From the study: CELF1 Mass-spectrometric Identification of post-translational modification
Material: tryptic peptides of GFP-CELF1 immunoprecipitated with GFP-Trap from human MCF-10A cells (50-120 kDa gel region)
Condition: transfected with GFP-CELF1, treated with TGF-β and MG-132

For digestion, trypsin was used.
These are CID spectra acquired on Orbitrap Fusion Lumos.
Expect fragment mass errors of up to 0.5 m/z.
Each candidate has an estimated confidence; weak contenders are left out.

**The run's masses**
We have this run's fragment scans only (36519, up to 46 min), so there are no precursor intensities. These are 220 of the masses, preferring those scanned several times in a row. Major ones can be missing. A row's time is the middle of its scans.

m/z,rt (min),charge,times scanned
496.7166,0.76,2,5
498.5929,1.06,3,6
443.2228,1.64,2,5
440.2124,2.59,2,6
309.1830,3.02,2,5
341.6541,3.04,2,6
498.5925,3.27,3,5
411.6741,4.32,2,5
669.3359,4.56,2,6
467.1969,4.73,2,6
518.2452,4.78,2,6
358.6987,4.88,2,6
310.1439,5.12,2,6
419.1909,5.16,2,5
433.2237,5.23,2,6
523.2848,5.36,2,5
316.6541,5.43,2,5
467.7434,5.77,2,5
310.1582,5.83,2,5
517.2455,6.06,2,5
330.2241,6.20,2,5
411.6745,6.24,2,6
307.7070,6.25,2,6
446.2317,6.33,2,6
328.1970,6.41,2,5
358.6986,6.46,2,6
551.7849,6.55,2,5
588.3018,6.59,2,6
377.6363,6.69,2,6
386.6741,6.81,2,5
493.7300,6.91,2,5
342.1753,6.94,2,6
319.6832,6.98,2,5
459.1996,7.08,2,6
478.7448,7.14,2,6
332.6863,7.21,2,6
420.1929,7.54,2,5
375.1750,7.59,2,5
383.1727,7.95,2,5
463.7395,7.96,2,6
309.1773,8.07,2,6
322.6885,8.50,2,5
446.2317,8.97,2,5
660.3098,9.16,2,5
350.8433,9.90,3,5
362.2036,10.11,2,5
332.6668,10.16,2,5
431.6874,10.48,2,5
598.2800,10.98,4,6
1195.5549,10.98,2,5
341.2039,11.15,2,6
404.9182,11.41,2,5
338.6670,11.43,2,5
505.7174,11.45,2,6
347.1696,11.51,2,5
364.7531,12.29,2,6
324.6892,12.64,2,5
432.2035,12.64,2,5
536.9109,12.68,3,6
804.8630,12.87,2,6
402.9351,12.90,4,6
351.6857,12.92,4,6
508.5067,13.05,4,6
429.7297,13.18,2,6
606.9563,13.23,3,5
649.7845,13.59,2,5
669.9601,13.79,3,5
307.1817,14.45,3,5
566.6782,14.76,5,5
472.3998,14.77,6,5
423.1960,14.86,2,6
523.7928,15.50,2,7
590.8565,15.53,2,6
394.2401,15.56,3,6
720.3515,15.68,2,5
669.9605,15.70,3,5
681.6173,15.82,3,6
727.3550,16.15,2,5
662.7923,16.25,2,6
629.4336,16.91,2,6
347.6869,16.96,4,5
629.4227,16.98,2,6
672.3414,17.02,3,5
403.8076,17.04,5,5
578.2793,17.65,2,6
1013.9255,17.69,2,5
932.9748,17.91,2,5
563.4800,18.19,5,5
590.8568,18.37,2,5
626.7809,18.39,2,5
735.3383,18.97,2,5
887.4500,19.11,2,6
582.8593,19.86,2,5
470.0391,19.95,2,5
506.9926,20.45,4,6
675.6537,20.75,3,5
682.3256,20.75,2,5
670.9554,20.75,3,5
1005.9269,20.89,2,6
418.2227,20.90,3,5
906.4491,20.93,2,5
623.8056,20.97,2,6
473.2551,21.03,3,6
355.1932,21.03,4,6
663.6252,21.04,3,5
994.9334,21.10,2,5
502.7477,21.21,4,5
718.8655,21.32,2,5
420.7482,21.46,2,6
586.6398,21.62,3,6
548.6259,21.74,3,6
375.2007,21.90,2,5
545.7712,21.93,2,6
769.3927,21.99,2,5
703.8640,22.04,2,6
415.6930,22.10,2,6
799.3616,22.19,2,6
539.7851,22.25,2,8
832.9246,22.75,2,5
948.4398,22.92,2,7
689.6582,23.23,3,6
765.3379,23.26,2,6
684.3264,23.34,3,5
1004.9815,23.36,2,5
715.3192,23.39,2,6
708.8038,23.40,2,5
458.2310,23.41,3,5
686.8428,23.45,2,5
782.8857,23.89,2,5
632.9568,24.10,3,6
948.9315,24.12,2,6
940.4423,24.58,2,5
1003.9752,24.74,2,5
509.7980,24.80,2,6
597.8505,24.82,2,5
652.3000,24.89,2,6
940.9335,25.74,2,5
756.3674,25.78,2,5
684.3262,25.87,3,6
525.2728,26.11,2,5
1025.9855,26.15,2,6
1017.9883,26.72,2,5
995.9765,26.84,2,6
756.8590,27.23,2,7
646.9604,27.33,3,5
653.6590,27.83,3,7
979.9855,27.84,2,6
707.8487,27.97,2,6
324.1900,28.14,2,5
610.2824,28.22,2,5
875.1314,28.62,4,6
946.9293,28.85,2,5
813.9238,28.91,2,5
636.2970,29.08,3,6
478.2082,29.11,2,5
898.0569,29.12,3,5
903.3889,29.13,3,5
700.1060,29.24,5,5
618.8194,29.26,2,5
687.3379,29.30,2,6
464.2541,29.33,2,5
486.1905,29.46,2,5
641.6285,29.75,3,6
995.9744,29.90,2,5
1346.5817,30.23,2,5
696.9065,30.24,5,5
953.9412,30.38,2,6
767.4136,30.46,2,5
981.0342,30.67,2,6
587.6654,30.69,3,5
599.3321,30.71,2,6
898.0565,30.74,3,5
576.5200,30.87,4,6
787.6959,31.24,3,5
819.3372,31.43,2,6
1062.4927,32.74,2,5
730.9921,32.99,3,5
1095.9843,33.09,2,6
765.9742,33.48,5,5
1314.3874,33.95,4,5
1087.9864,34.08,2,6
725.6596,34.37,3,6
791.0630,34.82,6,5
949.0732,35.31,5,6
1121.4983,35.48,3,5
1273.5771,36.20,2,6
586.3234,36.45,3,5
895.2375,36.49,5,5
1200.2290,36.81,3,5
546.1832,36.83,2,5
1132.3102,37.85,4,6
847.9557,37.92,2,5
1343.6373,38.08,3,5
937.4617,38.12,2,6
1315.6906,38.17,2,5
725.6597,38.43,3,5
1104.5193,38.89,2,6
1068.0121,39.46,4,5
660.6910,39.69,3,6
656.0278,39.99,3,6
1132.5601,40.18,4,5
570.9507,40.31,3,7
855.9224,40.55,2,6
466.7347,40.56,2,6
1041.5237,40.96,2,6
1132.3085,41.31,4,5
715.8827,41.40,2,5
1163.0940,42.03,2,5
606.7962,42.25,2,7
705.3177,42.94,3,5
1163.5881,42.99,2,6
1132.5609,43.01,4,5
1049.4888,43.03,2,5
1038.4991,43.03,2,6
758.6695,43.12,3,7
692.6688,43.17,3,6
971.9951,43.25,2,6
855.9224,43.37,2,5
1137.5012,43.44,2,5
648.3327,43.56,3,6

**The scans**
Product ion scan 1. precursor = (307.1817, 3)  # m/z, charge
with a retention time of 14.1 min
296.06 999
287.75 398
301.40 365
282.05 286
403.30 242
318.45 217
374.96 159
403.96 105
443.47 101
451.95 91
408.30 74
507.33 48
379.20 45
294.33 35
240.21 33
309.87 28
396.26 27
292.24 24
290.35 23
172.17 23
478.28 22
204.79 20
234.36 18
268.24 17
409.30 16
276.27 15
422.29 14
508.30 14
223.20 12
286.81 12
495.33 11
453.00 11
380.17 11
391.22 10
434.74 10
Top candidate: NGIKVNFK
Confidence: secure
Ion assignments: 294.33 y2, 408.30 y3, 507.33 y4, 318.45 y5 2+, 374.96 y6 2+, 403.30 y7 2+, 172.17 b2, 396.26 b4-NH3, 301.40 parent-H2O 3+, 409.30 y3 M+1, 508.30 y4 M+1

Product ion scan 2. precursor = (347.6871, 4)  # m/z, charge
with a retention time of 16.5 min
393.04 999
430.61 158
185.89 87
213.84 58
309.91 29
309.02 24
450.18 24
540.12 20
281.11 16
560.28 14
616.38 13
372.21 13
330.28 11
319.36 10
Top candidate: VLPGMHHPIQMK
Confidence: outside chance
Ion assignments: 540.12 y9 2+, 430.61 y11 3+

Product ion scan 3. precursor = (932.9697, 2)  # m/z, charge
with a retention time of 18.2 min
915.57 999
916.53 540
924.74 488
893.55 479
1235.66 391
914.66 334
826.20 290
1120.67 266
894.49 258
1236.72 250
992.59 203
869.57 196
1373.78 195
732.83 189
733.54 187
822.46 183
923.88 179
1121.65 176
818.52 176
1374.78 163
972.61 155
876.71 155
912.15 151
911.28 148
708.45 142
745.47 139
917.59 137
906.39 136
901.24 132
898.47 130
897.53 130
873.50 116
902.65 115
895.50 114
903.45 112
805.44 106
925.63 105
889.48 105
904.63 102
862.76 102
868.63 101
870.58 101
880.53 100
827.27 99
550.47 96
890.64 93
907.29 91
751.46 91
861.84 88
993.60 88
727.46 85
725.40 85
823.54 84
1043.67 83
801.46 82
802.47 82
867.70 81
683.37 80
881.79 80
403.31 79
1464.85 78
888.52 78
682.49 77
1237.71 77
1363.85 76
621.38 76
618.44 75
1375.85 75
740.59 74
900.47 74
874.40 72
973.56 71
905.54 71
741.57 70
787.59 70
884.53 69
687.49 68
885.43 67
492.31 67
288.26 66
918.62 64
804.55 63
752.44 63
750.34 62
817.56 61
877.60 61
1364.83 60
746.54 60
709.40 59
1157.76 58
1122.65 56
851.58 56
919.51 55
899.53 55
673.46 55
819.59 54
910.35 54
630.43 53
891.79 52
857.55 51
Top candidate: ITGETKDQVANSAFVER
Confidence: secure
Ion assignments: 403.31 y3, 550.47 y4, 621.38 y5, 708.45 y6, 822.46 y7, 893.55 y8, 992.59 y9, 1120.67 y10, 1235.66 y11, 618.44 y11 2+, 1363.85 y12, 682.49 y12 2+, 1464.85 y13, 826.20 y15 2+, 876.71 y16 2+, 630.43 b6, 745.47 b7, 873.50 b8, 972.61 b9, 1043.67 b10, 1157.76 b11, 804.55 y7-H2O, 805.44 y7-NH3, 727.46 b7-H2O, 709.40 y6 M+1, 746.54 b7 M+1, 823.54 y7 M+1, 874.40 b8 M+1, 894.49 y8 M+1, 973.56 b9 M+1, 993.60 y9 M+1, 1121.65 y10 M+1, 1236.72 y11 M+1, 1364.83 y12 M+1

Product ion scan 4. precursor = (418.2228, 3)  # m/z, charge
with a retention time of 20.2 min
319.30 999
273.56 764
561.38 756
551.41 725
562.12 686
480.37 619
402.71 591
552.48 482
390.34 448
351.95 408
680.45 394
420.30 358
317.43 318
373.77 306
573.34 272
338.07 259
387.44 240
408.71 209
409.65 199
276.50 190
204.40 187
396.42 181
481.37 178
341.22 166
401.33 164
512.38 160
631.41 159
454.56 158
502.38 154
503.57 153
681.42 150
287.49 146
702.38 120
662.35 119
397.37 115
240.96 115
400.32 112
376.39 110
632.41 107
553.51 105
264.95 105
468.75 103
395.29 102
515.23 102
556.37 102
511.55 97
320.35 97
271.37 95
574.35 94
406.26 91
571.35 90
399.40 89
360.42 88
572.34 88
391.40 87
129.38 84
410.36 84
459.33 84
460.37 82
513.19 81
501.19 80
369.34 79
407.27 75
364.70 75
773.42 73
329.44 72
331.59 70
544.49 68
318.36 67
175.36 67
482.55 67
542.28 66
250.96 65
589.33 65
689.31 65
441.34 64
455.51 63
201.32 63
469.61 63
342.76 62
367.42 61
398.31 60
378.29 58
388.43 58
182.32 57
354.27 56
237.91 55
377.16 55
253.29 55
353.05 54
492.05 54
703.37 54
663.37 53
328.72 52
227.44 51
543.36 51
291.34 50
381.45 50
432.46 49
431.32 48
Top candidate: MKEIAEAYLGK
Confidence: secure
Ion assignments: 317.43 y3, 480.37 y4, 551.41 y5, 276.50 y5 2+, 680.45 y6, 376.39 y7 2+, 561.38 y10 2+, 502.38 b4, 573.34 b5, 287.49 b5 2+, 702.38 b6, 351.95 b6 2+, 773.42 b7, 387.44 b7 2+, 468.75 b8 2+, 481.37 y4 M+1, 574.35 b5 M+1, 681.42 y6 M+1, 703.37 b6 M+1

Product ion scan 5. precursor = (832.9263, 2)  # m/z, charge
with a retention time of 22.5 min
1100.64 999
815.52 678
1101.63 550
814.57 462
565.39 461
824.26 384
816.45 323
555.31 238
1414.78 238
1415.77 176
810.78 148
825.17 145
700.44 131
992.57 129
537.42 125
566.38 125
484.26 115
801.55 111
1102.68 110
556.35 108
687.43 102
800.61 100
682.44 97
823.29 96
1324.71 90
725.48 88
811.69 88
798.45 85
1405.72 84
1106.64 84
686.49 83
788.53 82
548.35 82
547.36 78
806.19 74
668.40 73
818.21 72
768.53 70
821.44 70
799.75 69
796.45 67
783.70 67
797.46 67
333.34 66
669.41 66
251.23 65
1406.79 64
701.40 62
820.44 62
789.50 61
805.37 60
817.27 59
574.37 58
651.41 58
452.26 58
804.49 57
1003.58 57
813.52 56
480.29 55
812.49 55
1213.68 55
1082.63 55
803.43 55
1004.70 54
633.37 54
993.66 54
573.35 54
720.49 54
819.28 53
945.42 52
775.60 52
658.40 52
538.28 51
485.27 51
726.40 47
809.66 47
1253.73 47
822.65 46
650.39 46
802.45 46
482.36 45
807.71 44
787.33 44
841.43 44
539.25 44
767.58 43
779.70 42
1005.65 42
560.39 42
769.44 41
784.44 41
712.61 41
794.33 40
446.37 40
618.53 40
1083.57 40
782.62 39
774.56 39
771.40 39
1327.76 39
Top candidate: HLSNIPPSVSEEDLK
Confidence: secure
Ion assignments: 633.37 y5, 720.49 y6, 1003.58 y9, 1100.64 y10, 1213.68 y11, 1327.76 y12, 1414.78 y13, 251.23 b2, 452.26 b4, 565.39 b5, 1405.72 b13, 801.55 y7-H2O, 1082.63 y10-H2O, 547.36 b5-H2O, 548.35 b5-NH3, 537.42 a5, 824.26 parent-H2O 2+, 566.38 b5 M+1, 1101.63 y10 M+1, 1406.79 b13 M+1, 1415.77 y13 M+1

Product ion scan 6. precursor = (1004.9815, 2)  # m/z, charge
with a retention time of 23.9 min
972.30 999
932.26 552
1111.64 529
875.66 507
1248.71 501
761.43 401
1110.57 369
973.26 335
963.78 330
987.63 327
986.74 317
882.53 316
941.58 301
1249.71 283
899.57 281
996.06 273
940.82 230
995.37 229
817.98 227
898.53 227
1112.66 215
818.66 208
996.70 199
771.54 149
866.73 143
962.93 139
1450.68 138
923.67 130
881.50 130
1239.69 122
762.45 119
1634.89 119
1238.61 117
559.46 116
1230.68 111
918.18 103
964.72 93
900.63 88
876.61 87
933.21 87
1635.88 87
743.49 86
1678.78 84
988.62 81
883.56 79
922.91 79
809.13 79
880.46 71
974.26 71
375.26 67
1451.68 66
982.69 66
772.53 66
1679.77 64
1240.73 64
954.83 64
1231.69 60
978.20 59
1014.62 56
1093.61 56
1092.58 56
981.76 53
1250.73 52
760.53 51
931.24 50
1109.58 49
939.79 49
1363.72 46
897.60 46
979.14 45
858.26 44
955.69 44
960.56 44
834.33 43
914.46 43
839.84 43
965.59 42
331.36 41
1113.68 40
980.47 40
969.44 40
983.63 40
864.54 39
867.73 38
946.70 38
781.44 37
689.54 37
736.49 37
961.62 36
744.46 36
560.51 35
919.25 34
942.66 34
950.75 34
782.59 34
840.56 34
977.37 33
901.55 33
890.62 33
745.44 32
Top candidate: KMN(deam)GTLDHPDQPDLDAIK
Confidence: secure
Ion assignments: 331.36 y3, 559.46 y5, 771.54 y7, 899.57 y8, 1014.62 y9, 1111.64 y10, 1248.71 y11, 1363.72 y12, 1634.89 y15, 817.98 y15 2+, 375.26 b3, 761.43 b7, 898.53 b8, 1110.57 b10, 1238.61 b11, 1450.68 b13, 1678.78 b15, 882.53 y8-NH3, 1230.68 y11-H2O, 743.49 b7-H2O, 880.46 b8-H2O, 881.50 b8-NH3, 1092.58 b10-H2O, 866.73 y16-H2O 2+ or b16-H2O 2+, 875.66 y16 2+ or b16 2+, 932.26 b17 2+ or y17-H2O 2+, 996.06 parent-H2O 2+, 560.51 y5 M+1, 762.45 b7 M+1, 772.53 y7 M+1, 883.56 y8-NH3 M+1, 900.63 y8 M+1, 1112.66 y10 M+1, 1249.71 y11 M+1, 1451.68 b13 M+1, 1635.88 y15 M+1, 1679.77 b15 M+1

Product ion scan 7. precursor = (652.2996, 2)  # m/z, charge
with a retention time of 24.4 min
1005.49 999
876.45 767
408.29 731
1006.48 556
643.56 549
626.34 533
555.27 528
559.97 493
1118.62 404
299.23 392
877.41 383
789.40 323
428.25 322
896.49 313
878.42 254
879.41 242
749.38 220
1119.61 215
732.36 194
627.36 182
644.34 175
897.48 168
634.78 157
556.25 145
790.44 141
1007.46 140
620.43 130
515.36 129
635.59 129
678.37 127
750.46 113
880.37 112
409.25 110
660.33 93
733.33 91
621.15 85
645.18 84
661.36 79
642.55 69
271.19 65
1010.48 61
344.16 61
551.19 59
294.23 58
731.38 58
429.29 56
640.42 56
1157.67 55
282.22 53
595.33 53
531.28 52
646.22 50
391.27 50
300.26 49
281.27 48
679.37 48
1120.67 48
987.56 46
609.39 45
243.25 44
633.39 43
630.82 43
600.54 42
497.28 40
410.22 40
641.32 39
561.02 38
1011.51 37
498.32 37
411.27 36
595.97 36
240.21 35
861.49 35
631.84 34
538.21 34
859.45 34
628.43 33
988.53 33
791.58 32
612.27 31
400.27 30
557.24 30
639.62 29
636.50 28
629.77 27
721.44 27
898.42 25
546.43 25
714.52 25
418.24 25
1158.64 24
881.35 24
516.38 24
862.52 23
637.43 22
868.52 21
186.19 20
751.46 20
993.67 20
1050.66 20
Top candidate: NALESYAFNM(ox)K
Confidence: secure
Ion assignments: 294.23 y2, 408.29 y3, 555.27 y4, 626.34 y5, 789.40 y6, 876.45 y7, 1005.49 y8, 1118.62 y9, 559.97 y9 2+, 595.33 y10 2+, 186.19 b2, 299.23 b3, 428.25 b4, 515.36 b5, 678.37 b6, 749.38 b7, 896.49 b8, 1010.48 b9, 1157.67 b10, 391.27 y3-NH3, 609.39 y5-NH3, 859.45 y7-NH3, 987.56 y8-H2O, 281.27 b3-H2O, 282.22 b3-NH3, 497.28 b5-H2O, 660.33 b6-H2O, 731.38 b7-H2O, 732.36 b7-NH3, 271.19 a3, 400.27 a4, 721.44 a7, 643.56 parent-H2O 2+, 409.25 y3 M+1, 429.29 b4 M+1, 516.38 b5 M+1, 556.25 y4 M+1, 627.36 y5 M+1, 679.37 b6 M+1, 733.33 b7-NH3 M+1, 750.46 b7 M+1, 790.44 y6 M+1, 877.41 y7 M+1, 897.48 b8 M+1, 1006.48 y8 M+1, 1011.51 b9 M+1, 1119.61 y9 M+1, 1158.64 b10 M+1

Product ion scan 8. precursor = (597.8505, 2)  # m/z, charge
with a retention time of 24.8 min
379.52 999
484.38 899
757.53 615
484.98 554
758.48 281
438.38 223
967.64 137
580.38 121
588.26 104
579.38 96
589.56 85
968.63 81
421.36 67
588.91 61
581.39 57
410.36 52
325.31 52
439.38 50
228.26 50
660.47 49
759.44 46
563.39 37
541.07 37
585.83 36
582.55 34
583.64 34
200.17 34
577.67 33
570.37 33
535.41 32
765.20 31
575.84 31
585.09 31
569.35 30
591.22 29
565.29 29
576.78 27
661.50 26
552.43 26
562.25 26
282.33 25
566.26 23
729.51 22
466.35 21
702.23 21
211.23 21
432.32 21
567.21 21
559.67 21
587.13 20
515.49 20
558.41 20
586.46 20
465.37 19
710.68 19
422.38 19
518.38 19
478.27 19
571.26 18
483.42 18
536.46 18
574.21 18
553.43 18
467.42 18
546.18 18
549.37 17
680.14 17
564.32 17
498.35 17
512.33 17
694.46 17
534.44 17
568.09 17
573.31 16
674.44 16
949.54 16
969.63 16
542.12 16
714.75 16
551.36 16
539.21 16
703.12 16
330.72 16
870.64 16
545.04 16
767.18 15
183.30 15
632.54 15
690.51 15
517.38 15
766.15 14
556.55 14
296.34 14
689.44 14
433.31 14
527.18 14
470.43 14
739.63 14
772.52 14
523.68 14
Top candidate: NLPLPPPPPPR
Confidence: secure
Ion assignments: 466.35 y4, 563.39 y5, 282.33 y5 2+, 660.47 y6, 757.53 y7, 379.52 y7 2+, 967.64 y9, 484.38 y9 2+, 228.26 b2, 325.31 b3, 438.38 b4, 535.41 b5, 729.51 b7, 211.23 b2-NH3, 421.36 b4-NH3, 200.17 a2, 410.36 a4, 588.91 parent-H2O 2+, 422.38 b4-NH3 M+1, 439.38 b4 M+1, 564.32 y5 M+1, 661.50 y6 M+1, 758.48 y7 M+1, 968.63 y9 M+1

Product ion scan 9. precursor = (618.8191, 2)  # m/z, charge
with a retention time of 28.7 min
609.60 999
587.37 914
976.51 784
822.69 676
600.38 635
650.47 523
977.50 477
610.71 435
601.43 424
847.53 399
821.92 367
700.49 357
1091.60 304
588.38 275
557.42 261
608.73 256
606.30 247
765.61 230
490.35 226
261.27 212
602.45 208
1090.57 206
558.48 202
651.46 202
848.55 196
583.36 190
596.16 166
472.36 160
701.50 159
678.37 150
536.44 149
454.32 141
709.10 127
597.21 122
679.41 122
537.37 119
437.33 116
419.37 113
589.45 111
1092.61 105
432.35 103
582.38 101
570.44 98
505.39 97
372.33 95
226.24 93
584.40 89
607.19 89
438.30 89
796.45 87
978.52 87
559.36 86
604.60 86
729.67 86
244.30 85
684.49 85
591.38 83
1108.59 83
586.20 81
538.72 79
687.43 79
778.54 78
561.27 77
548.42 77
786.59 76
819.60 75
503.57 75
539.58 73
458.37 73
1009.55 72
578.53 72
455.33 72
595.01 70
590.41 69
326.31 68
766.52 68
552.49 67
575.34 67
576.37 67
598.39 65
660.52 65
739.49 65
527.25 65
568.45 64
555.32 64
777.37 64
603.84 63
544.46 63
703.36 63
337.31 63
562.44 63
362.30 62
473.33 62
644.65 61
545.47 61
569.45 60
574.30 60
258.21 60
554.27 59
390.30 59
Top candidate: RAPFDLFENK
Confidence: secure
Ion assignments: 261.27 y2, 390.30 y3, 537.37 y4, 650.47 y5, 765.61 y6, 1009.55 y8, 505.39 y8 2+, 472.36 b4, 587.37 b5, 700.49 b6, 847.53 b7, 976.51 b8, 1090.57 b9, 454.32 b4-H2O, 570.44 b5-NH3, 609.60 parent-H2O 2+, 473.33 b4 M+1, 588.38 b5 M+1, 651.46 y5 M+1, 701.50 b6 M+1, 766.52 y6 M+1, 848.55 b7 M+1, 977.50 b8 M+1

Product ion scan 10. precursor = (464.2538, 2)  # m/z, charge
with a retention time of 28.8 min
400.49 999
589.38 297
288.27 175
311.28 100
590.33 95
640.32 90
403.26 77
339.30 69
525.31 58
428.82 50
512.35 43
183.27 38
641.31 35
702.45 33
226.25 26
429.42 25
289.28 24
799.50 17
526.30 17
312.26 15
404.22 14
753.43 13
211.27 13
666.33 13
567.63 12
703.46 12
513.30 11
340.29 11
Top candidate: AGPIWDLR
Confidence: secure
Ion assignments: 288.27 y2, 403.26 y3, 589.38 y4, 702.45 y5, 400.49 y6 2+, 428.82 y7 2+, 226.25 b3, 339.30 b4, 525.31 b5, 640.32 b6, 753.43 b7, 311.28 a4, 404.22 y3 M+1, 526.30 b5 M+1, 590.33 y4 M+1, 641.31 b6 M+1, 703.46 y5 M+1

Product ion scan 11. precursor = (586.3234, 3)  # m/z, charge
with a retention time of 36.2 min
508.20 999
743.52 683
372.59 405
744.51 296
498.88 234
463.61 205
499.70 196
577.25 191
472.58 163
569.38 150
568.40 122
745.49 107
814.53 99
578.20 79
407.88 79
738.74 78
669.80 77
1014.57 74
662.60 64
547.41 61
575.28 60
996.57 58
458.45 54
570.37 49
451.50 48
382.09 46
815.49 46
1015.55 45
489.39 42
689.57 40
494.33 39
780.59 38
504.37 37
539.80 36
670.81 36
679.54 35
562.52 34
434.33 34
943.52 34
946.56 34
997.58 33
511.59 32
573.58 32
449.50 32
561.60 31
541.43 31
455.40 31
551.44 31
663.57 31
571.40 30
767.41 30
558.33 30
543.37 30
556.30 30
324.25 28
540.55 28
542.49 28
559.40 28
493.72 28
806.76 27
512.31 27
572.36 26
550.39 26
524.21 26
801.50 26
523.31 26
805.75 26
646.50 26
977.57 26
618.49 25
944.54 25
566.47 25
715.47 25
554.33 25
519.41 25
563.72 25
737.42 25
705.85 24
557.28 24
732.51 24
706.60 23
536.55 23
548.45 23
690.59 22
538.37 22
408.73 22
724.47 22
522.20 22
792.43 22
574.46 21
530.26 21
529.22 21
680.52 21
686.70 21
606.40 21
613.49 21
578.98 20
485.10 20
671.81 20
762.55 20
Top candidate: IHFPLATYAPVISAEK
Confidence: secure
Ion assignments: 434.33 y4, 646.50 y6, 743.52 y7, 372.59 y7 2+, 814.53 y8, 977.57 y9, 679.54 b6, 780.59 b7, 943.52 b8, 472.58 b8 2+, 1014.57 b9, 508.20 b9 2+, 762.55 b7-H2O, 463.61 b8-H2O 2+, 498.88 b9-H2O 2+, 744.51 y7 M+1, 815.49 y8 M+1, 944.54 b8 M+1, 1015.55 b9 M+1

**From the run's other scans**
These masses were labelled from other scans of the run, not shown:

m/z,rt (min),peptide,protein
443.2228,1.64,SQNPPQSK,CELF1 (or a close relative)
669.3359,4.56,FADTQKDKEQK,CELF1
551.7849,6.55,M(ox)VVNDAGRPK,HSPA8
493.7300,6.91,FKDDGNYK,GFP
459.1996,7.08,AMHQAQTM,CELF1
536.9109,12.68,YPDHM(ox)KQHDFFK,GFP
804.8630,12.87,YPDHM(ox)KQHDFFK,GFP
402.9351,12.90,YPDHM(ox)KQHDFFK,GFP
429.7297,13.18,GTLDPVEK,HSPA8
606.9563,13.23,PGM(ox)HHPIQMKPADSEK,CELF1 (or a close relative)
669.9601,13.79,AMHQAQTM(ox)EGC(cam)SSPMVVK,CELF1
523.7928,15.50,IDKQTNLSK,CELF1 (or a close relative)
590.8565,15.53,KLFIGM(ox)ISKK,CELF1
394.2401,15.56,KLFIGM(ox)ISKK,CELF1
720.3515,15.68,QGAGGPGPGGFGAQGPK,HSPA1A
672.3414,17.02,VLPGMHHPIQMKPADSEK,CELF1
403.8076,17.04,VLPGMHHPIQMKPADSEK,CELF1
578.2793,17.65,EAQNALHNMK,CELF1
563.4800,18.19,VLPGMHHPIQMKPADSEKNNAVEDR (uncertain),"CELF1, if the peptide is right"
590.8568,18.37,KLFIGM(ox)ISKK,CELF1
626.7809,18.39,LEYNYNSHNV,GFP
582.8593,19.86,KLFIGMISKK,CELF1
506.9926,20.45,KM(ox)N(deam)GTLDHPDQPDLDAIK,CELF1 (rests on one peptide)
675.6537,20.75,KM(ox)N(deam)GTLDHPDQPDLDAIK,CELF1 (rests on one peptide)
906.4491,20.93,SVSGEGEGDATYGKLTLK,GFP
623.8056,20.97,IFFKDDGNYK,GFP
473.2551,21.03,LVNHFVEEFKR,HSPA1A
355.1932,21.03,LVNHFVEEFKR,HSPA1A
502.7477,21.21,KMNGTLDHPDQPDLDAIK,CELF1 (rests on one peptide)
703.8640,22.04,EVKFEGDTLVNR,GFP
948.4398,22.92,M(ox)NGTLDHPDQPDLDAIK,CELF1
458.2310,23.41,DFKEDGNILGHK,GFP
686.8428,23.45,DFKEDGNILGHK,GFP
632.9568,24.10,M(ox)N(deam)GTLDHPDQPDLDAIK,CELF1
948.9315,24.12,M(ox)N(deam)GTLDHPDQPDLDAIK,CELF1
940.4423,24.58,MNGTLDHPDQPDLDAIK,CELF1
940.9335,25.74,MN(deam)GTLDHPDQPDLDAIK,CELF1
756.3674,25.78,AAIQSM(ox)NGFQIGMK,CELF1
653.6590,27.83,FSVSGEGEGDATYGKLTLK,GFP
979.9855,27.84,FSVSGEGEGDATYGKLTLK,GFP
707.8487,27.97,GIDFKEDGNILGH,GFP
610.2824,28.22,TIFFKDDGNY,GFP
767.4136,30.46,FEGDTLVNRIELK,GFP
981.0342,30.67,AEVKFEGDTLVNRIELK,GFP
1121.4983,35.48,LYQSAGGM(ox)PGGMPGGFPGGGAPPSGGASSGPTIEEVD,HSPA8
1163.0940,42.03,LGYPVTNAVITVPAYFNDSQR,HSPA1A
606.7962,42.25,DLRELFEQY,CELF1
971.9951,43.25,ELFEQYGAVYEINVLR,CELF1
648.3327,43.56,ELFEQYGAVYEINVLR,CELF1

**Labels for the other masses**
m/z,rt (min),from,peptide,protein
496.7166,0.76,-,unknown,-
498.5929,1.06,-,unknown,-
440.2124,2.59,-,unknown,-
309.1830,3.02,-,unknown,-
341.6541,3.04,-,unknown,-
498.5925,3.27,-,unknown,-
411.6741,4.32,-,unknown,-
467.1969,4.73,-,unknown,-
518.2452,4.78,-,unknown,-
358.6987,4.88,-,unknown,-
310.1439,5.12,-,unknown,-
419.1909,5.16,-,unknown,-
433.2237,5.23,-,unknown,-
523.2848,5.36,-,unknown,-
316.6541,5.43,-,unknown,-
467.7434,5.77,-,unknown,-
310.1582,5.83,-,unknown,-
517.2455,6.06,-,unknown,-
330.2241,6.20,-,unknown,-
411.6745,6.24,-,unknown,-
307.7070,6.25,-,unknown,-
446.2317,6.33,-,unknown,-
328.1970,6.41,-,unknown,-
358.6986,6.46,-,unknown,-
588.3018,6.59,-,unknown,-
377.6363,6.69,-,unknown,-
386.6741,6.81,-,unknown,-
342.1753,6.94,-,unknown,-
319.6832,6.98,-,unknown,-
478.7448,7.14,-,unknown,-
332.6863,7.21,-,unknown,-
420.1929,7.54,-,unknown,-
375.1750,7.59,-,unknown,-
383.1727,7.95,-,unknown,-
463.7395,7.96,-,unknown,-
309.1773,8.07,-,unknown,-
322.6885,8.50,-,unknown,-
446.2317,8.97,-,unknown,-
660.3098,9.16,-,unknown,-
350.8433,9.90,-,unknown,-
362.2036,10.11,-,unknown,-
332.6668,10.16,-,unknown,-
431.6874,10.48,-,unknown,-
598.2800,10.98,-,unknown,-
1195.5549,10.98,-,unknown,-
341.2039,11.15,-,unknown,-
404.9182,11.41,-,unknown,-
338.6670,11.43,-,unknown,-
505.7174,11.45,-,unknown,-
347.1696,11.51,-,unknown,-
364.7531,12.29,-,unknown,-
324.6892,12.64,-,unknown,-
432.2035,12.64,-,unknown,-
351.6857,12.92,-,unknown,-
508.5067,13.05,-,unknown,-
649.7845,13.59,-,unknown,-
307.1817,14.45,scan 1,NGIKVNFK,GFP
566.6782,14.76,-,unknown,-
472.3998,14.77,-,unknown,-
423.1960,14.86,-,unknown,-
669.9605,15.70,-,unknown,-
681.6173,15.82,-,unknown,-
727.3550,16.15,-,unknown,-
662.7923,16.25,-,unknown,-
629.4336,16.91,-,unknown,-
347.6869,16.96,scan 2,VLPGMHHPIQMK (only a guess),"CELF1, if the peptide is right"
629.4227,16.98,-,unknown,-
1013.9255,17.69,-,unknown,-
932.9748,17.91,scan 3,ITGETKDQVANSAFVER,HSP90AA1
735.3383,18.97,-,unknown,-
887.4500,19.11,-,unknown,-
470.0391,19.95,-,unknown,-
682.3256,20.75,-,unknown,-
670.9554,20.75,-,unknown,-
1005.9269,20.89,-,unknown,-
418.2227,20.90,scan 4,MKEIAEAYLGK,HSPA8
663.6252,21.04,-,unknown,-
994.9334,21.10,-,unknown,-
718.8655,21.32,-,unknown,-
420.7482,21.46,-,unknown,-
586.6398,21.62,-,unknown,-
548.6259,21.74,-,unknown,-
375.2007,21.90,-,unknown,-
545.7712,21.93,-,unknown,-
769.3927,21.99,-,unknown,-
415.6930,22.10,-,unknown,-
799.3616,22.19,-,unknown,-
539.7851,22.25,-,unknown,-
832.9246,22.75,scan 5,HLSNIPPSVSEEDLK,PTBP1
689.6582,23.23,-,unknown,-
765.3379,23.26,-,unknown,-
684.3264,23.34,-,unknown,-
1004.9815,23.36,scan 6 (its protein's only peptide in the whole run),KMN(deam)GTLDHPDQPDLDAIK,CELF1 (rests on one peptide)
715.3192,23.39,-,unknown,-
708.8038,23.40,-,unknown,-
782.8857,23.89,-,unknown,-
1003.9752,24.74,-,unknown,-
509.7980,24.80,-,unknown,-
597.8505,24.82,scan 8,NLPLPPPPPPR,HNRNPK
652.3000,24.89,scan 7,NALESYAFNM(ox)K,HSPA1A (or a close relative)
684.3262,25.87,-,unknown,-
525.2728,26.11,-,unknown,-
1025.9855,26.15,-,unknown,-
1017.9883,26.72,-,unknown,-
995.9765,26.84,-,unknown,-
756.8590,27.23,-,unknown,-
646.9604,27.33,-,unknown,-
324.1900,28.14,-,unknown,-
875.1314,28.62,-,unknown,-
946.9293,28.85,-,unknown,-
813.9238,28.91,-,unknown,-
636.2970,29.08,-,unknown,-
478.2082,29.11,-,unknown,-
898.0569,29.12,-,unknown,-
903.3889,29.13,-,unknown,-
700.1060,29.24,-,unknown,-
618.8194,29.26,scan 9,RAPFDLFENK,HSP90AB1 (or a close relative)
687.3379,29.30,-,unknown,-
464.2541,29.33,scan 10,AGPIWDLR,SYNCRIP (or a close relative)
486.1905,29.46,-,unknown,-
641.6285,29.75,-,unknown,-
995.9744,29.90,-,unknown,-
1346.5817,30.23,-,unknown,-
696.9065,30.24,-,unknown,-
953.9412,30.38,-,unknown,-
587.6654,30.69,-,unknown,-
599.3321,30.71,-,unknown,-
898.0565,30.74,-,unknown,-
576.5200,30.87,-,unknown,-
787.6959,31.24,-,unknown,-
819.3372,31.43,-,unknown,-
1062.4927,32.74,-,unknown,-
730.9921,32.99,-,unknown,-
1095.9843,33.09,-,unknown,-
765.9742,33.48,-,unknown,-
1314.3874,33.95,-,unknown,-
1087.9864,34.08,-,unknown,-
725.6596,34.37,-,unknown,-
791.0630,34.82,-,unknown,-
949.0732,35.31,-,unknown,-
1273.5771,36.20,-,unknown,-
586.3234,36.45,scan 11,IHFPLATYAPVISAEK,TUBA1A (or a close relative)
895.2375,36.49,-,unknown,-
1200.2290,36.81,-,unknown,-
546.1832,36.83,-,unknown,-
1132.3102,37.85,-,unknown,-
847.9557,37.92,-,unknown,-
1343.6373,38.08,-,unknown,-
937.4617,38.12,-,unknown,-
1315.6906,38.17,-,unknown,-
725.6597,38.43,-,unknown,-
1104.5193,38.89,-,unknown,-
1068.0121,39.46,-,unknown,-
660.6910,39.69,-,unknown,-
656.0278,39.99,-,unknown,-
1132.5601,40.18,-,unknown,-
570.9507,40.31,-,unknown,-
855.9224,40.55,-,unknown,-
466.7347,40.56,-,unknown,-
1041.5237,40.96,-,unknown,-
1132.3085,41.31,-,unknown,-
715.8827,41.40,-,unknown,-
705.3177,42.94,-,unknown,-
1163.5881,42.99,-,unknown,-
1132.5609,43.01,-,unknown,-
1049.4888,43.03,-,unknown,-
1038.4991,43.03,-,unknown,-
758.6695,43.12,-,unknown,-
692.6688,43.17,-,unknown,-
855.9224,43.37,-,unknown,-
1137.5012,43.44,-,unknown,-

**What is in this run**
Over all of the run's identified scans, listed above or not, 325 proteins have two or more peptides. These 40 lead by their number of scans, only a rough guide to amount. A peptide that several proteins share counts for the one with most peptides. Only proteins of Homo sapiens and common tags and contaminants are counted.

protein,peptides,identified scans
"CUGBP Elav-like family member 1 (CELF1, Q92879)",108,1250
"Green fluorescent protein (GFP, P42212, Aequorea victoria)",73,1008
"Heat shock 70 kDa protein 1A (HSPA1A, P0DMV8)",68,305
"Heat shock cognate 71 kDa protein (HSPA8, P11142)",49,202
"Keratin, type II cytoskeletal 1 (KRT1, P04264), a common contaminant",53,101
"Heat shock protein HSP 90-alpha (HSP90AA1, P07900)",46,95
"Endoplasmic reticulum chaperone BiP (HSPA5, P11021)",39,95
"Keratin, type I cytoskeletal 9 (KRT9, P35527), a common contaminant",31,76
"Heterogeneous nuclear ribonucleoprotein U (HNRNPU, Q00839)",36,75
"Elongation factor 2 (EEF2, P13639)",27,63
"Heterogeneous nuclear ribonucleoprotein M (HNRNPM, P52272)",27,62
"Stress-70 protein, mitochondrial (HSPA9, P38646)",23,55
"Heat shock protein HSP 90-beta (HSP90AB1, P08238)",27,54
"Transcription intermediary factor 1-beta (TRIM28, Q13263)",24,51
"Clathrin heavy chain 1 (CLTC, Q00610)",39,50
"60 kDa heat shock protein, mitochondrial (HSPD1, P10809)",27,50
"ATP-dependent RNA helicase A (DHX9, Q08211)",34,46
"Keratin, type I cytoskeletal 10 (KRT10, P13645), a common contaminant",24,45
"Polyadenylate-binding protein 1 (PABPC1, P11940)",23,45
"Keratin, type II cytoskeletal 2 epidermal (KRT2, P35908), a common contaminant",28,41
"Interleukin enhancer-binding factor 3 (ILF3, Q12906)",23,40
"Pyruvate kinase PKM (PKM, P14618)",25,37
"Heterogeneous nuclear ribonucleoprotein Q (SYNCRIP, O60506)",23,35
"Heterogeneous nuclear ribonucleoprotein L (HNRNPL, P14866)",18,35
"Nucleolin (NCL, P19338)",22,34
"Lamin-B1 (LMNB1, P20700)",23,31
"Matrin-3 (MATR3, P43243)",20,30
"Heat shock 70 kDa protein 4 (HSPA4, P34932)",22,29
"Insulin-like growth factor 2 mRNA-binding protein 1 (IGF2BP1, Q9NZI8)",18,29
"Poly [ADP-ribose] polymerase 1 (PARP1, P09874)",22,28
"T-complex protein 1 subunit gamma (CCT3, P49368)",15,28
"Far upstream element-binding protein 2 (KHSRP, Q92945)",20,27
"T-complex protein 1 subunit alpha (TCP1, P17987)",18,27
"Polypyrimidine tract-binding protein 1 (PTBP1, P26599)",14,26
"Serine protease 1 (PRSS1, P00760, Bos taurus), a common contaminant",11,26
"Tubulin alpha-1A chain (TUBA1A, Q71U36) (or a close relative)",13,24
"Heat shock protein 105 kDa (HSPH1, Q92598)",18,22
"Heterogeneous nuclear ribonucleoprotein R (HNRNPR, O43390)",13,22
"Probable ATP-dependent RNA helicase DDX5 (DDX5, P17844)",13,21
"Isoleucine--tRNA ligase, cytoplasmic (IARS1, P41252)",15,19